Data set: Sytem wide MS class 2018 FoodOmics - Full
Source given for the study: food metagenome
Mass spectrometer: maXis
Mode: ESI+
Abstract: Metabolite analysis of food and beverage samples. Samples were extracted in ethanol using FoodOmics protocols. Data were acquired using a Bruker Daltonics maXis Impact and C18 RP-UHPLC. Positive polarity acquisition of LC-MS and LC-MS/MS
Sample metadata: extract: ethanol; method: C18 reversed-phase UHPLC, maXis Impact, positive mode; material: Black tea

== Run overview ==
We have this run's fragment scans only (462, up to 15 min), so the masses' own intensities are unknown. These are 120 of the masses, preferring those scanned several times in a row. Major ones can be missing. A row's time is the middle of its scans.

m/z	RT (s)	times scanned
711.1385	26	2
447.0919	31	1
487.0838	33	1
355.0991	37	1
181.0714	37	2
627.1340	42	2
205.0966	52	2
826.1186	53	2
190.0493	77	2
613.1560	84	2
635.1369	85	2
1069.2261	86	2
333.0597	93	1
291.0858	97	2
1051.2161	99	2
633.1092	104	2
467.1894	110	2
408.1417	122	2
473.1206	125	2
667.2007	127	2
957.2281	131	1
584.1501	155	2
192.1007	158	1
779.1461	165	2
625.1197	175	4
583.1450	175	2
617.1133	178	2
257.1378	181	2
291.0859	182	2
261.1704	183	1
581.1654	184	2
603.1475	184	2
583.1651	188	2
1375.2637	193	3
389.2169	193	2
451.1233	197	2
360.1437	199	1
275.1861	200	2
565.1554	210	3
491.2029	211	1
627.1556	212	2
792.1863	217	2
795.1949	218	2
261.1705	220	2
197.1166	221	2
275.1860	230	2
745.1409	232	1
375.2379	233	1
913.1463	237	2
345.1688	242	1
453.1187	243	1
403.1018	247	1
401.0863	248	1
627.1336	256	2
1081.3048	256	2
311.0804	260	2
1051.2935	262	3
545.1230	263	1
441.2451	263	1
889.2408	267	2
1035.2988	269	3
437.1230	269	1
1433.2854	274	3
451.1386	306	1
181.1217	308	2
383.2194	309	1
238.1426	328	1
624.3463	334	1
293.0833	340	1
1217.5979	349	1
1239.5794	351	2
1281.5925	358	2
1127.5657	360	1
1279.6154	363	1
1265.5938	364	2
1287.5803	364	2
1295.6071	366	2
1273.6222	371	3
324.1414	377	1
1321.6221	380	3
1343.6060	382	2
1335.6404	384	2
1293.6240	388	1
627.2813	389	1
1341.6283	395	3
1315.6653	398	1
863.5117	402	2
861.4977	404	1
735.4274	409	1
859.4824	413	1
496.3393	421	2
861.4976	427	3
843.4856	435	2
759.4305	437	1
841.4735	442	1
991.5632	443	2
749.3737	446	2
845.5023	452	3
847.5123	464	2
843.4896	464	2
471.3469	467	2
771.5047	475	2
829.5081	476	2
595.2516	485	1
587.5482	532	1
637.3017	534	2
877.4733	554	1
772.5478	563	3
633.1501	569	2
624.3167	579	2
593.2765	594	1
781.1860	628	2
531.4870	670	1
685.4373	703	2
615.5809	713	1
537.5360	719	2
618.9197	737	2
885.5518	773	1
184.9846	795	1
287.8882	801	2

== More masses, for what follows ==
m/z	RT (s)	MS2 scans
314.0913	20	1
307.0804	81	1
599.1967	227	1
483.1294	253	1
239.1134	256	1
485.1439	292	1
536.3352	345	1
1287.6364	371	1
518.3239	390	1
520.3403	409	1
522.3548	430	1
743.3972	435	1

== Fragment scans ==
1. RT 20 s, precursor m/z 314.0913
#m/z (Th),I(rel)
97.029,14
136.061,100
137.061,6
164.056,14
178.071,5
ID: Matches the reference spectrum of 5'-Deoxy-5'-(methylsulfinyl)adenosine. Formula C11H15N5O4S, ion [M+H]+, structure S(C)(=O)CC1OC(n2cnc3c(N)ncnc32)C(O)C1O. Stereochemistry is not determined. (Nucleosides, nucleotides, and analogues / 5'-deoxyribonucleosides).
Fragment ions: 178.071 C7H8N5O+ (C4H8O3S lost); 164.056 C6H6N5O+ (C5H10O3S lost); 136.061 C5H6N5+ protonated adenine; 97.029 C5H5O2+

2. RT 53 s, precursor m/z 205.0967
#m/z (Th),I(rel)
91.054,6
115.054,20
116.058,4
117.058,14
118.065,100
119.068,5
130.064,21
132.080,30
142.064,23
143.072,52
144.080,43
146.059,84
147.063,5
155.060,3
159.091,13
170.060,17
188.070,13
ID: C11H12N2O2, seen as [M+H]+. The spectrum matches Tryptophan, NC(Cc1c[nH]c2ccccc12)C(=O)O (MSI level 2). Belongs to Organoheterocyclic compounds > Indoles and derivatives.
Fragment ions: 188.070 C11H10NO2+ (NH3 lost); 170.060 C11H8NO+ (H2O + NH3 lost); 159.091 C10H11N2+ tryptophan immonium; 146.059 C9H8NO+ (C2H5NO lost); 144.080 C10H10N+ (CH3NO2 lost); 143.072 C10H9N+•; 142.064 C10H8N+ (CH5NO2 lost); 132.080 C9H10N+ (piece *Cc1c[nH]c2ccccc12); 130.064 C9H8N+ indolylmethyl (quinolinium); 118.065 C8H8N+ (piece *c1c[nH]c2ccccc12); 115.054 C9H7+ (C2H6N2O2 lost); 91.054 C7H7+ (C4H6N2O2 lost)

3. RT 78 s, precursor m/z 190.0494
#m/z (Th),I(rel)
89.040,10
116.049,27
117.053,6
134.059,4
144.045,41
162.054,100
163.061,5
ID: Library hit: Kynurenic acid; C10H7NO3; [M+H]+; O=C(O)c1cc(=O)c2ccccc2[nH]1. Could also be 1-oxo-1,2-dihydroisoquinoline-3-carboxylic acid (O=C(O)c1cc2ccccc2c(=O)[nH]1). Compound class: Quinolines and derivatives.
Fragment ions: 162.054 C9H8NO2+ (CO lost); 144.045 C9H6NO+ (CH2O2 lost); 134.059 C8H8NO+ (C2O2 lost); 116.049 C8H6N+ (C2H2O3 lost)

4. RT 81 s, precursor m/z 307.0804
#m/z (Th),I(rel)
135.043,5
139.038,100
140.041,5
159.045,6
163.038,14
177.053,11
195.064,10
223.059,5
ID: [M+H]+, C15H14O7, Oc1cc(O)c2c(c1)OC(c1cc(O)c(O)c(O)c1)C(O)C2, Epigallocatechin [level 2]. Compound class: Phenylpropanoids and polyketides > Flavonoids.
Fragment ions: 223.059 C11H11O5+ (C4H4O2 lost); 195.064 C10H11O4+ (C5H4O3 lost); 177.053 C10H9O3+ (C5H6O4 lost); 163.038 C9H7O3+ (C6H8O4 lost); 139.038 C7H7O3+ (C8H8O4 lost); 135.043 C8H7O2+ (C7H8O5 lost)

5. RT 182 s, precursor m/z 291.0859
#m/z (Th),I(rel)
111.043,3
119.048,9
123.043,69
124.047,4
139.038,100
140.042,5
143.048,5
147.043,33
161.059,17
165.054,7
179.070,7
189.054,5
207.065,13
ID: [M+H]+, C15H14O6, Oc1cc(O)c2c(c1)OC(c1ccc(O)c(O)c1)C(O)C2, epicatechin [level 2] The spectrum does not separate it from 3`,4,4`,5,7-Pentahydroxyflavan (Oc1cc(O)c2c(c1)OC(c1ccc(O)c(O)c1)CC2O). (Flavonoids).
Fragment ions: 207.065 C11H11O4+ (C4H4O2 lost); 189.054 C11H9O3+ (C4H6O3 lost); 179.070 C10H11O3+ (C5H4O3 lost); 165.054 C9H9O3+ (C6H6O3 lost); 161.059 C10H9O2+ (C5H6O4 lost); 147.043 C9H7O2+ (C6H8O4 lost); 143.048 C10H7O+ (C5H8O5 lost); 139.038 C7H7O3+ (C8H8O3 lost); 123.043 C7H7O2+ (C8H8O4 lost); 119.048 C8H7O+ (C7H8O5 lost); 111.043 C6H7O2+ (C9H8O4 lost)

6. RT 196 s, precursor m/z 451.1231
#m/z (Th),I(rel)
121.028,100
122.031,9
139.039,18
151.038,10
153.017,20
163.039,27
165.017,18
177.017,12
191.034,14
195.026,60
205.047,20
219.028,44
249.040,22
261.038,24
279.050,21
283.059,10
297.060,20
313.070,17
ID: Tentatively 6C-glucosyl-2-hydroxynaringenin, O=C(CC(=O)c1c(O)cc(O)c(C2OC(CO)C(O)C(O)C2O)c1O)c1ccc(O)cc1 (C21H22O11, [M+H]+). (p = 0.56).
Fragment ions: 313.070 C17H13O6+ (C4H10O5 lost); 297.060 C13H13O8+ (C8H10O3 lost); 283.059 C16H11O5+ (C5H12O6 lost); 279.050 C13H11O7+ (C8H12O4 lost); 261.038 C13H9O6+ (C8H14O5 lost); 249.040 C12H9O6+; 219.028 C11H7O5+; 177.017 C9H5O4+; 165.017 C8H5O4+; 163.039 C9H7O3+; 153.017 C7H5O4+; 151.038 C8H7O3+; 139.039 C7H7O3+; 121.028 C7H5O2+
Candidates for C21H22O11 [M+H]+, with the chance of each: 6C-glucosyl-2-hydroxynaringenin, O=C(CC(=O)c1c(O)cc(O)c(C2OC(CO)C(O)C(O)C2O)c1O)c1ccc(O)cc1, p=0.56; O=C1CC(O)(c2ccc(O)cc2)Oc2c1c(O)cc(O)c2C1OC(CO)C(O)C(O)C1O, p=0.05; not listed, p=0.39

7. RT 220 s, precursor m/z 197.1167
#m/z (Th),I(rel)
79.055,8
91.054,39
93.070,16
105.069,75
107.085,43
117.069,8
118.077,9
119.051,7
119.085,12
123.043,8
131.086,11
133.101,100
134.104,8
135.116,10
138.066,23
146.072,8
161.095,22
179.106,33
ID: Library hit: Loliolide; C11H16O3; [M+H]+; CC1(C)CC(O)CC2(C)OC(=O)C=C12. Class: Organoheterocyclic compounds / Benzofurans.
Fragment ions: 179.106 C11H15O2+ (H2O lost); 161.095 C11H13O+ (2 H2O lost); 135.116 C10H15+ (CH2O3 lost); 133.101 C10H13+ (CH2O2 + H2O lost); 131.086 C10H11+; 123.043 C7H7O2+ (C4H10O lost); 119.085 C9H11+ (C2H6O3 lost); 117.069 C9H9+; 107.085 C8H11+ (C3H6O3 lost); 105.069 C8H9+ (C3H8O3 lost); 93.070 C7H9+ (C4H8O3 lost); 91.054 C7H7+ (C4H10O3 lost)

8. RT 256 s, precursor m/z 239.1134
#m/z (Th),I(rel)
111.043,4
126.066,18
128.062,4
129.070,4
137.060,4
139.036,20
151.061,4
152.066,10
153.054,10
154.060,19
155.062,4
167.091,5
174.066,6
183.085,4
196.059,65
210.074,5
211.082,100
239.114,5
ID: Tentatively 8-Ethoxycaffeine, CCOc1nc2c(c(=O)n(C)c(=O)n2C)n1C (C10H14N4O3, [M+H]+). (p = 0.68). Class: Imidazopyrimidines.
Fragment ions: 239.114 C10H15N4O3+ precursor; 211.082 C8H11N4O3+ (C2H4 lost); 196.059 C7H8N4O3+•; 174.066 C9H8N3O+; 154.060 C6H8N3O2+ (C4H7NO lost); 153.054 C8H9O3+ (C2H6N4 lost); 151.061 C6H7N4O+ (C4H8O2 lost); 126.066 C5H8N3O+ (C5H7NO2 lost)
Candidates for C10H14N4O3 [M+H]+, with the chance of each: 8-Ethoxycaffeine, CCOc1nc2c(c(=O)n(C)c(=O)n2C)n1C, p=0.68; not listed, p=0.32

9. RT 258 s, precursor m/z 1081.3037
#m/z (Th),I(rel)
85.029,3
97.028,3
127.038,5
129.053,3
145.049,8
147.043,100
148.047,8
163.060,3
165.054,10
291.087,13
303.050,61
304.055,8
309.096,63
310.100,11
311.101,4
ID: Tentatively CC1OC(OCC2OC(Oc3c(-c4ccc(O)c(O)c4)oc4cc(O)cc(O)c4c3=O)C(OC(=O)C=Cc3ccc(O)cc3)C(OC3OC(CO)C(O)C(O)C3O)C2O)C(O)C(OC2OC(CO)C(O)C(O)C2O)C1O or a related isomer (C48H56O28, [M+H]+). (p = 0.53). Class: Flavonoids.
Fragment ions: 309.096 C15H17O7+; 303.050 C15H11O7+; 291.087 C15H15O6+; 165.054 C9H9O3+; 147.043 C9H7O2+; 145.049 C6H9O4+; 127.038 C6H7O3+
Candidates for C48H56O28 [M+H]+, with the chance of each: CC1OC(OCC2OC(Oc3c(-c4ccc(O)c(O)c4)oc4cc(O)cc(O)c4c3=O)C(OC(=O)C=Cc3ccc(O)cc3)C(OC3OC(CO)C(O)C(O)C3O)C2O)C(O)C(OC2OC(CO)C(O)C(O)C2O)C1O, p=0.11; not listed, p=0.89

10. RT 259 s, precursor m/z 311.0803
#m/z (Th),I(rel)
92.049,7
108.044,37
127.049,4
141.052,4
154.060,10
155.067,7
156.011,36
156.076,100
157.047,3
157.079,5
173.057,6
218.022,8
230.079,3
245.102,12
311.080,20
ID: Likely Sulfadimethoxine, COc1cc(NS(=O)(=O)c2ccc(N)cc2)nc(OC)n1 (C12H14N4O4S, [M+H]+). (p = 0.79). Class: Benzene and substituted derivatives.
Fragment ions: 311.080 C12H15N4O4S+ precursor; 245.102 C12H13N4O2+ (H2O2S lost); 218.022 C6H8N3O4S+ (piece *S(=O)(=O)Nc1cc(OC)nc(OC)n1); 156.076 C6H10N3O2+ (piece *Nc1cc(OC)nc(OC)n1); 156.011 C6H6NO2S+ (piece *S(=O)(=O)c1ccc(N)cc1); 154.060 C6H8N3O2+ (piece *Nc1cc(OC)nc(OC)n1); 108.044 C6H6NO+; 92.049 C6H6N+ (piece *c1ccc(N)cc1)
Candidates for C12H14N4O4S [M+H]+, with the chance of each: Sulfadimethoxine, COc1cc(NS(=O)(=O)c2ccc(N)cc2)nc(OC)n1, p=0.79; sulphamoprine, COc1cc(OC)nc(NS(=O)(=O)c2ccc(N)cc2)n1, p=0.09; Sulfadoxine, COc1ncnc(NS(=O)(=O)c2ccc(N)cc2)c1OC, p=0.05; not listed, p=0.07

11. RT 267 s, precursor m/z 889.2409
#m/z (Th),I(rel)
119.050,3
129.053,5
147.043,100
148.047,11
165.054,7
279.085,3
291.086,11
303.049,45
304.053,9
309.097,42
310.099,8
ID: [M+H]+ of camelliquercetiside C (C41H44O22); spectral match. CC1OC(OCC2OC(Oc3c(-c4ccc(O)c(O)c4)oc4cc(O)cc(O)c4c3=O)C(OC(=O)C=Cc3ccc(O)cc3)C(OC3OCC(O)C(O)C3O)C2O)C(O)C(O)C1O Isomers are not excluded. (Phenylpropanoids and polyketides / Flavonoids).
Fragment ions: 309.097 C15H17O7+; 303.049 C15H11O7+; 291.086 C15H15O6+; 279.085 C14H15O6+; 165.054 C9H9O3+; 147.043 C9H7O2+; 129.053 C6H9O3+

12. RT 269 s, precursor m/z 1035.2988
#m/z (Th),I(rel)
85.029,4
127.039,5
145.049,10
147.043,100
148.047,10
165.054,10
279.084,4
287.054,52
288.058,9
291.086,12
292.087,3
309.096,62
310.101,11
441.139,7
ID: Tentatively CC1OC(OCC2OC(Oc3c(-c4ccc(O)cc4)oc4cc(O)cc(O)c4c3=O)C(OC(=O)C=Cc3ccc(O)cc3)C(OC3OCC(O)C(O)C3O)C2O)C(O)C(OC2OC(CO)C(O)C(O)C2O)C1O or a related isomer (C47H54O26, [M+H]+). (p = 0.53). Class: Flavonoids.
Fragment ions: 441.139 C20H25O11+; 309.096 C15H17O7+; 291.086 C15H15O6+; 287.054 C15H11O6+; 279.084 C14H15O6+; 165.054 C9H9O3+; 147.043 C9H7O2+; 145.049 C6H9O4+; 127.039 C6H7O3+; 85.029 C4H5O2+
Candidates for C47H54O26 [M+H]+, with the chance of each: CC1OC(OCC2OC(Oc3c(-c4ccc(O)cc4)oc4cc(O)cc(O)c4c3=O)C(OC(=O)C=Cc3ccc(O)cc3)C(OC3OCC(O)C(O)C3O)C2O)C(O)C(OC2OC(CO)C(O)C(O)C2O)C1O, p=0.40; CC1OC(OCC2OC(Oc3c(-c4ccc(O)cc4)oc4cc(O)cc(O)c4c3=O)C(OC(=O)C=Cc3ccc(O)cc3)C(OC3OC(CO)C(O)C(O)C3O)C2O)C(O)C(OC2OCC(O)C(O)C2O)C1O (in silico), p=0.04; not listed, p=0.56

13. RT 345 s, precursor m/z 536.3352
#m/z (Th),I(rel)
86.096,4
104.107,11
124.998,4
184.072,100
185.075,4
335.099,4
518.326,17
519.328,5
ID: A weak lead: LPC 18:2;O, C26H50NO8P, [M+H]+. (p = 0.93).
Fragment ions: 184.072 C5H15NO4P+; 104.107 C5H14NO+

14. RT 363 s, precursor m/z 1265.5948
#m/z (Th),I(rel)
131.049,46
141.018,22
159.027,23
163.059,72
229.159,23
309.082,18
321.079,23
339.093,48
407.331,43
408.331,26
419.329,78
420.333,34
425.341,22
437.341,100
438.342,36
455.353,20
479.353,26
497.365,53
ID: Tentatively CC(=O)OC1C(OC(=O)C=Cc2ccccc2)C(C)(C)CC2C3=CCC4C5(C)CCC(OC6OC(C(=O)O)C(O)C(OC7OCC(O)C(O)C7OC7OCC(O)C(O)C7O)C6OC6OC(CO)C(O)C(O)C6O)C(C)(C)C5CCC4(C)C3(C)CC(O)C21CO or a related isomer (C63H92O26, [M+H]+). (p = 0.52). Class: Prenol lipids.
Fragment ions: 497.365 C25H53O9+; 479.353 C32H47O3+; 455.353 C30H47O3+; 437.341 C30H45O2+; 425.341 C29H45O2+; 419.329 C30H43O+; 407.331 C29H43O+; 339.093 C12H19O11+; 321.079 C12H17O10+; 309.082 C11H17O10+; 229.159 C16H21O+; 163.059 C6H11O5+; 159.027 C6H7O5+; 141.018 C6H5O4+; 131.049 C9H7O+

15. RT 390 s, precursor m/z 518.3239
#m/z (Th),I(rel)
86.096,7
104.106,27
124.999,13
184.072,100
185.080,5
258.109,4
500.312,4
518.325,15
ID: LPC 18:3, C26H48NO7P, [M+H]+; lysophosphatidylcholine by its class-specific fragments.
Fragment ions: 518.325 C26H49NO7P+ precursor; 185.080 C9H13O4+; 184.072 C5H15NO4P+; 124.999 C2H6O4P+; 104.106 C5H14NO+; 86.096 C5H12N+

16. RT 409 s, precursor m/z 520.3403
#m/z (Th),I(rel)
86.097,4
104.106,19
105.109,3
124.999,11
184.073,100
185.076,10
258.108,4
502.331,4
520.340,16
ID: [M+H]+ of LPC 18:2, C26H50NO7P (rule-based lipid annotation).
Fragment ions: 520.340 C26H51NO7P+ precursor; 184.073 C5H15NO4P+; 124.999 C2H6O4P+; 104.106 C5H14NO+; 86.097 C5H12N+

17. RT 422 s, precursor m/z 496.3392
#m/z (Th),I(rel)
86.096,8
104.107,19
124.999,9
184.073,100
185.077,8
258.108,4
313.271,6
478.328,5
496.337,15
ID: Lipid: LPC 16:0 (C24H50NO7P, [M+H]+).
Fragment ions: 496.337 C24H51NO7P+ precursor; 478.328 C24H49NO6P+ (H2O lost); 313.271 C19H37O3+ (C5H14NO4P lost); 258.108 C8H21NO6P+; 184.073 C5H15NO4P+; 124.999 C2H6O4P+; 104.107 C5H14NO+; 86.096 C5H12N+

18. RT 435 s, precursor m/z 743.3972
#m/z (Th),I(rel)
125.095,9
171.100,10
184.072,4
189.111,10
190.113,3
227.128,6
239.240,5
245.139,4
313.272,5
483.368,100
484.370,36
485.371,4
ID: A weak lead: PI 25:1;O2, C34H63O15P, [M+H]+. (p = 0.67).
Fragment ions: 483.368 C28H51O6+; 313.272 C19H37O3+; 227.128 C12H19O4+; 189.111 C9H17O4+; 171.100 C9H15O3+; 125.095 C8H13O+

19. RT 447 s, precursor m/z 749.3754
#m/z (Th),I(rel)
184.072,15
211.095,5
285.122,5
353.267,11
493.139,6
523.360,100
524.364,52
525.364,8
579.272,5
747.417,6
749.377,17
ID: A weak lead: SQDG 25:1;O2, C34H62O14S, [M+Na]+. Another ion of the same compound would help confirm this. (p = 0.71).
Fragment ions: 749.377 C34H62NaO14S+ precursor; 211.095 C11H15O4+

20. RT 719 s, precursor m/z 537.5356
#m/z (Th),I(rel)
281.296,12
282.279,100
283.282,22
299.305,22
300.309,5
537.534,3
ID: Tentatively N-[2-(hexadecanoylamino)ethyl]hexadecanamide, CCCCCCCCCCCCCCCC(=O)NCCNC(=O)CCCCCCCCCCCCCCC or a related isomer (C34H68N2O2, [M+H]+). (p = 0.68). Class: Fatty Acyls.
Fragment ions: 537.534 C34H69N2O2+ precursor; 299.305 C18H39N2O+; 282.279 C18H36NO+

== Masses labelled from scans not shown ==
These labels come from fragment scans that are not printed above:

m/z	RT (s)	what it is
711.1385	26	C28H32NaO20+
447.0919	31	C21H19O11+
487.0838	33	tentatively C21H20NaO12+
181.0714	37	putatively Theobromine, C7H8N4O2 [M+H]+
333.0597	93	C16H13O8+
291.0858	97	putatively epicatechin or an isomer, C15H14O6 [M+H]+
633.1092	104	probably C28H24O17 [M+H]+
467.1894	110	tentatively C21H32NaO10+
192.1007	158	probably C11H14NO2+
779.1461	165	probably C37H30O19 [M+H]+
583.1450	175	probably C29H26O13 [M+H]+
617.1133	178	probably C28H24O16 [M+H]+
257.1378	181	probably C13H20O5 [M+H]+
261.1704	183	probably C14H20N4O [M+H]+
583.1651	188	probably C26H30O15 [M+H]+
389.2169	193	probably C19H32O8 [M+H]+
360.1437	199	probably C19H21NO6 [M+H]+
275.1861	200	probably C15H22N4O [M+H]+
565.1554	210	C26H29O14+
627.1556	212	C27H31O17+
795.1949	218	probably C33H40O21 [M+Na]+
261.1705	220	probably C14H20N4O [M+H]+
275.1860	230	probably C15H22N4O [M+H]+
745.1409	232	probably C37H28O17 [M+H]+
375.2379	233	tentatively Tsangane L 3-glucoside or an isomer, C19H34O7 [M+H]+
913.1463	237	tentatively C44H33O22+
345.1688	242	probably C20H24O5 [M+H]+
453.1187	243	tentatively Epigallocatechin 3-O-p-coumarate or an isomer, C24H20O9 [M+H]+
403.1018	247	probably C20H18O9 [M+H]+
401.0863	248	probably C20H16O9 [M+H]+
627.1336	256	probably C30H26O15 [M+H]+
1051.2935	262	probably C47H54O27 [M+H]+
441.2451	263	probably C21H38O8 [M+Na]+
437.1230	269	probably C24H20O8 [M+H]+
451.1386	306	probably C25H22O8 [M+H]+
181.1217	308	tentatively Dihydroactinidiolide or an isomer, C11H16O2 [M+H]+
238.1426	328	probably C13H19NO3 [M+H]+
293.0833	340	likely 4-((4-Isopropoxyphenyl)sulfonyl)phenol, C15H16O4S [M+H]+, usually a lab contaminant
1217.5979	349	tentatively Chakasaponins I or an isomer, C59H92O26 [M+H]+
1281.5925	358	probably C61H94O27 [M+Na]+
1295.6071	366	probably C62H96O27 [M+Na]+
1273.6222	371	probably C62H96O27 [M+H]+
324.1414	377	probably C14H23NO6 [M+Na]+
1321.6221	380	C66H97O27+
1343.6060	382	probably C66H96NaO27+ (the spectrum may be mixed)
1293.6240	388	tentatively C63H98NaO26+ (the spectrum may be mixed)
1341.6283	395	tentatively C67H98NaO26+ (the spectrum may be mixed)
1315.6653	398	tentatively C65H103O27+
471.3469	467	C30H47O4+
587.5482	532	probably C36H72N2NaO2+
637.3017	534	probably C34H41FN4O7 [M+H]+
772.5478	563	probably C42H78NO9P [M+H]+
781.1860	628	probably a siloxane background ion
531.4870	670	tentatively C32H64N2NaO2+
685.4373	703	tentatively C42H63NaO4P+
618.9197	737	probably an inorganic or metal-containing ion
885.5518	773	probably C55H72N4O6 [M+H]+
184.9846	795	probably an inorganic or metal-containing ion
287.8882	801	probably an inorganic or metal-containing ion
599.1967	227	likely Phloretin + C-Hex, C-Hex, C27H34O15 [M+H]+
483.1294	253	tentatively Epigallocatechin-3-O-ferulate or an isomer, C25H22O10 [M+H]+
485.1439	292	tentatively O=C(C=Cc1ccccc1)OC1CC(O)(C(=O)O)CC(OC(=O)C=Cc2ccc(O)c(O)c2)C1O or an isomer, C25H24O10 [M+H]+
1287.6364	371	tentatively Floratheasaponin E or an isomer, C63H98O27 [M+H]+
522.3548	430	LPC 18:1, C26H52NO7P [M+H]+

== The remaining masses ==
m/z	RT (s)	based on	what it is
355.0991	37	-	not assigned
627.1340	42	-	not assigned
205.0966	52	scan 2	putatively Tryptophan, C11H12N2O2 [M+H]+
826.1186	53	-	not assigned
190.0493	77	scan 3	putatively Kynurenic acid or an isomer, C10H7NO3 [M+H]+
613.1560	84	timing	probably [2M+H]+ of the molecule that gives 307.0804 (putatively Epigallocatechin)
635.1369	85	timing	probably [2M+Na]+ of the molecule that gives 307.0804 (putatively Epigallocatechin)
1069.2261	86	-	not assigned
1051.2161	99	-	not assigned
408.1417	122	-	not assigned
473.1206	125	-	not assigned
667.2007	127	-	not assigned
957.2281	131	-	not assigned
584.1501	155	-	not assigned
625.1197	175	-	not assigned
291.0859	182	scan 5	putatively epicatechin or an isomer, C15H14O6 [M+H]+
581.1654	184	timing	probably [2M+H]+ of the molecule that gives 291.0859 (putatively epicatechin or an isomer)
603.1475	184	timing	probably [2M+Na]+ of the molecule that gives 291.0859 (putatively epicatechin or an isomer)
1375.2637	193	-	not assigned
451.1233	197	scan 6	tentatively 6C-glucosyl-2-hydroxynaringenin, C21H22O11 [M+H]+
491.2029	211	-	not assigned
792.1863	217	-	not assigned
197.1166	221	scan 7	putatively Loliolide, C11H16O3 [M+H]+
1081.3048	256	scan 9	tentatively CC1OC(OCC2OC(Oc3c(-c4ccc(O)c(O)c4)oc4cc(O)cc(O)c4c3=O)C(OC(=O)C=Cc3ccc(O)cc3)C(OC3OC(CO)C(O)C(O)C3O)C2O)C(O)C(OC2OC(CO)C(O)C(O)C2O)C1O or an isomer, C48H56O28 [M+H]+
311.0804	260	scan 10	likely Sulfadimethoxine, C12H14N4O4S [M+H]+, often an added standard
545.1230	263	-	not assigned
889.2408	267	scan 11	putatively camelliquercetiside C or an isomer, C41H44O22 [M+H]+
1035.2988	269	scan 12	tentatively CC1OC(OCC2OC(Oc3c(-c4ccc(O)cc4)oc4cc(O)cc(O)c4c3=O)C(OC(=O)C=Cc3ccc(O)cc3)C(OC3OCC(O)C(O)C3O)C2O)C(O)C(OC2OC(CO)C(O)C(O)C2O)C1O or an isomer, C47H54O26 [M+H]+
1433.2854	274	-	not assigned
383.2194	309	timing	probably [2M+Na]+ of the molecule that gives 181.1217 (tentatively Dihydroactinidiolide or an isomer)
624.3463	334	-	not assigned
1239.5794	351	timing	probably [M+Na]+ of the molecule that gives 1217.5979 (tentatively Chakasaponins I or an isomer)
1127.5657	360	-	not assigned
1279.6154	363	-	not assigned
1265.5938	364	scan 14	tentatively CC(=O)OC1C(OC(=O)C=Cc2ccccc2)C(C)(C)CC2C3=CCC4C5(C)CCC(OC6OC(C(=O)O)C(O)C(OC7OCC(O)C(O)C7OC7OCC(O)C(O)C7O)C6OC6OC(CO)C(O)C(O)C6O)C(C)(C)C5CCC4(C)C3(C)CC(O)C21CO or an isomer, C63H92O26 [M+H]+
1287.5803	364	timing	probably [M+Na]+ of the molecule that gives 1265.5938 (C63H92O26)
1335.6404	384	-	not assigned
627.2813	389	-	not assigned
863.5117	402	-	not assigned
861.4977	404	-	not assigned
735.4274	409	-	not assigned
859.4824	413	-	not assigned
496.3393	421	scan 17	LPC 16:0, C24H50NO7P [M+H]+
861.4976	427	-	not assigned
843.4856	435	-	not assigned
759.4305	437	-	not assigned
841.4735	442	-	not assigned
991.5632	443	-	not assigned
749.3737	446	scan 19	tentatively SQDG 25:1;O2, C34H62O14S [M+Na]+
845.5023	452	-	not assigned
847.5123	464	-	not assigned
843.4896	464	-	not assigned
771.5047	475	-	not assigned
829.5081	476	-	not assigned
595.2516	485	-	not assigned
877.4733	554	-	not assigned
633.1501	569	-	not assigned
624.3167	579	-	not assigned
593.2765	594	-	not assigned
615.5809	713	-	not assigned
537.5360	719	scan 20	tentatively N-[2-(hexadecanoylamino)ethyl]hexadecanamide or an isomer, C34H68N2O2 [M+H]+, usually a lab contaminant
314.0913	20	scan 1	putatively 5'-Deoxy-5'-(methylsulfinyl)adenosine, C11H15N5O4S [M+H]+
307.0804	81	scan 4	putatively Epigallocatechin, C15H14O7 [M+H]+
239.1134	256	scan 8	tentatively 8-Ethoxycaffeine, C10H14N4O3 [M+H]+
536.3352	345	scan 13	tentatively LPC 18:2;O, C26H50NO8P [M+H]+
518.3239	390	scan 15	LPC 18:3, C26H48NO7P [M+H]+
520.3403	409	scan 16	LPC 18:2, C26H50NO7P [M+H]+
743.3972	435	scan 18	tentatively PI 25:1;O2, C34H63O15P [M+H]+

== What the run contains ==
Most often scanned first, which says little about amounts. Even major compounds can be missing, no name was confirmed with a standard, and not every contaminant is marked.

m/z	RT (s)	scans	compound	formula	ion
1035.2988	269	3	tentatively CC1OC(OCC2OC(Oc3c(-c4ccc(O)cc4)oc4cc(O)cc(O)c4c3=O)C(OC(=O)C=Cc3ccc(O)cc3)C(OC3OCC(O)C(O)C3O)C2O)C(O)C(OC2OC(CO)C(O)C(O)C2O)C1O or an isomer	C47H54O26	[M+H]+
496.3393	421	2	LPC 16:0	C24H50NO7P	[M+H]+
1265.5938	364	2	tentatively CC(=O)OC1C(OC(=O)C=Cc2ccccc2)C(C)(C)CC2C3=CCC4C5(C)CCC(OC6OC(C(=O)O)C(O)C(OC7OCC(O)C(O)C7OC7OCC(O)C(O)C7O)C6OC6OC(CO)C(O)C(O)C6O)C(C)(C)C5CCC4(C)C3(C)CC(O)C21CO or an isomer	C63H92O26	[M+H]+
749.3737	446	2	tentatively SQDG 25:1;O2	C34H62O14S	[M+Na]+
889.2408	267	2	putatively camelliquercetiside C or an isomer	C41H44O22	[M+H]+
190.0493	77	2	putatively Kynurenic acid or an isomer	C10H7NO3	[M+H]+
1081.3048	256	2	tentatively CC1OC(OCC2OC(Oc3c(-c4ccc(O)c(O)c4)oc4cc(O)cc(O)c4c3=O)C(OC(=O)C=Cc3ccc(O)cc3)C(OC3OC(CO)C(O)C(O)C3O)C2O)C(O)C(OC2OC(CO)C(O)C(O)C2O)C1O or an isomer	C48H56O28	[M+H]+
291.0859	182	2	putatively epicatechin or an isomer	C15H14O6	[M+H]+
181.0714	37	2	putatively Theobromine	C7H8N4O2	[M+H]+
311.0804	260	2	likely Sulfadimethoxine, often an added standard	C12H14N4O4S	[M+H]+
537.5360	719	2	tentatively N-[2-(hexadecanoylamino)ethyl]hexadecanamide or an isomer, usually a lab contaminant	C34H68N2O2	[M+H]+
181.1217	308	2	tentatively Dihydroactinidiolide or an isomer	C11H16O2	[M+H]+
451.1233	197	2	tentatively 6C-glucosyl-2-hydroxynaringenin	C21H22O11	[M+H]+
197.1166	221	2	putatively Loliolide	C11H16O3	[M+H]+
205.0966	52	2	putatively Tryptophan	C11H12N2O2	[M+H]+
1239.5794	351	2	tentatively Chakasaponins I or an isomer	C59H92O26	probably [M+Na]+
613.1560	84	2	putatively Epigallocatechin	C15H14O7	probably [2M+H]+
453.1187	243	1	tentatively Epigallocatechin 3-O-p-coumarate or an isomer	C24H20O9	[M+H]+
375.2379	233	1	tentatively Tsangane L 3-glucoside or an isomer	C19H34O7	[M+H]+
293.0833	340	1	likely 4-((4-Isopropoxyphenyl)sulfonyl)phenol, usually a lab contaminant	C15H16O4S	[M+H]+
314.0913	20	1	putatively 5'-Deoxy-5'-(methylsulfinyl)adenosine	C11H15N5O4S	[M+H]+
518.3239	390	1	LPC 18:3	C26H48NO7P	[M+H]+
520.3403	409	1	LPC 18:2	C26H50NO7P	[M+H]+
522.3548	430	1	LPC 18:1	C26H52NO7P	[M+H]+
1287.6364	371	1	tentatively Floratheasaponin E or an isomer	C63H98O27	[M+H]+
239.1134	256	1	tentatively 8-Ethoxycaffeine	C10H14N4O3	[M+H]+
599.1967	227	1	likely Phloretin + C-Hex, C-Hex	C27H34O15	[M+H]+
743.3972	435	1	tentatively PI 25:1;O2	C34H63O15P	[M+H]+
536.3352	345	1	tentatively LPC 18:2;O	C26H50NO8P	[M+H]+
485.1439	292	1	tentatively O=C(C=Cc1ccccc1)OC1CC(O)(C(=O)O)CC(OC(=O)C=Cc2ccc(O)c(O)c2)C1O or an isomer	C25H24O10	[M+H]+
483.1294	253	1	tentatively Epigallocatechin-3-O-ferulate or an isomer	C25H22O10	[M+H]+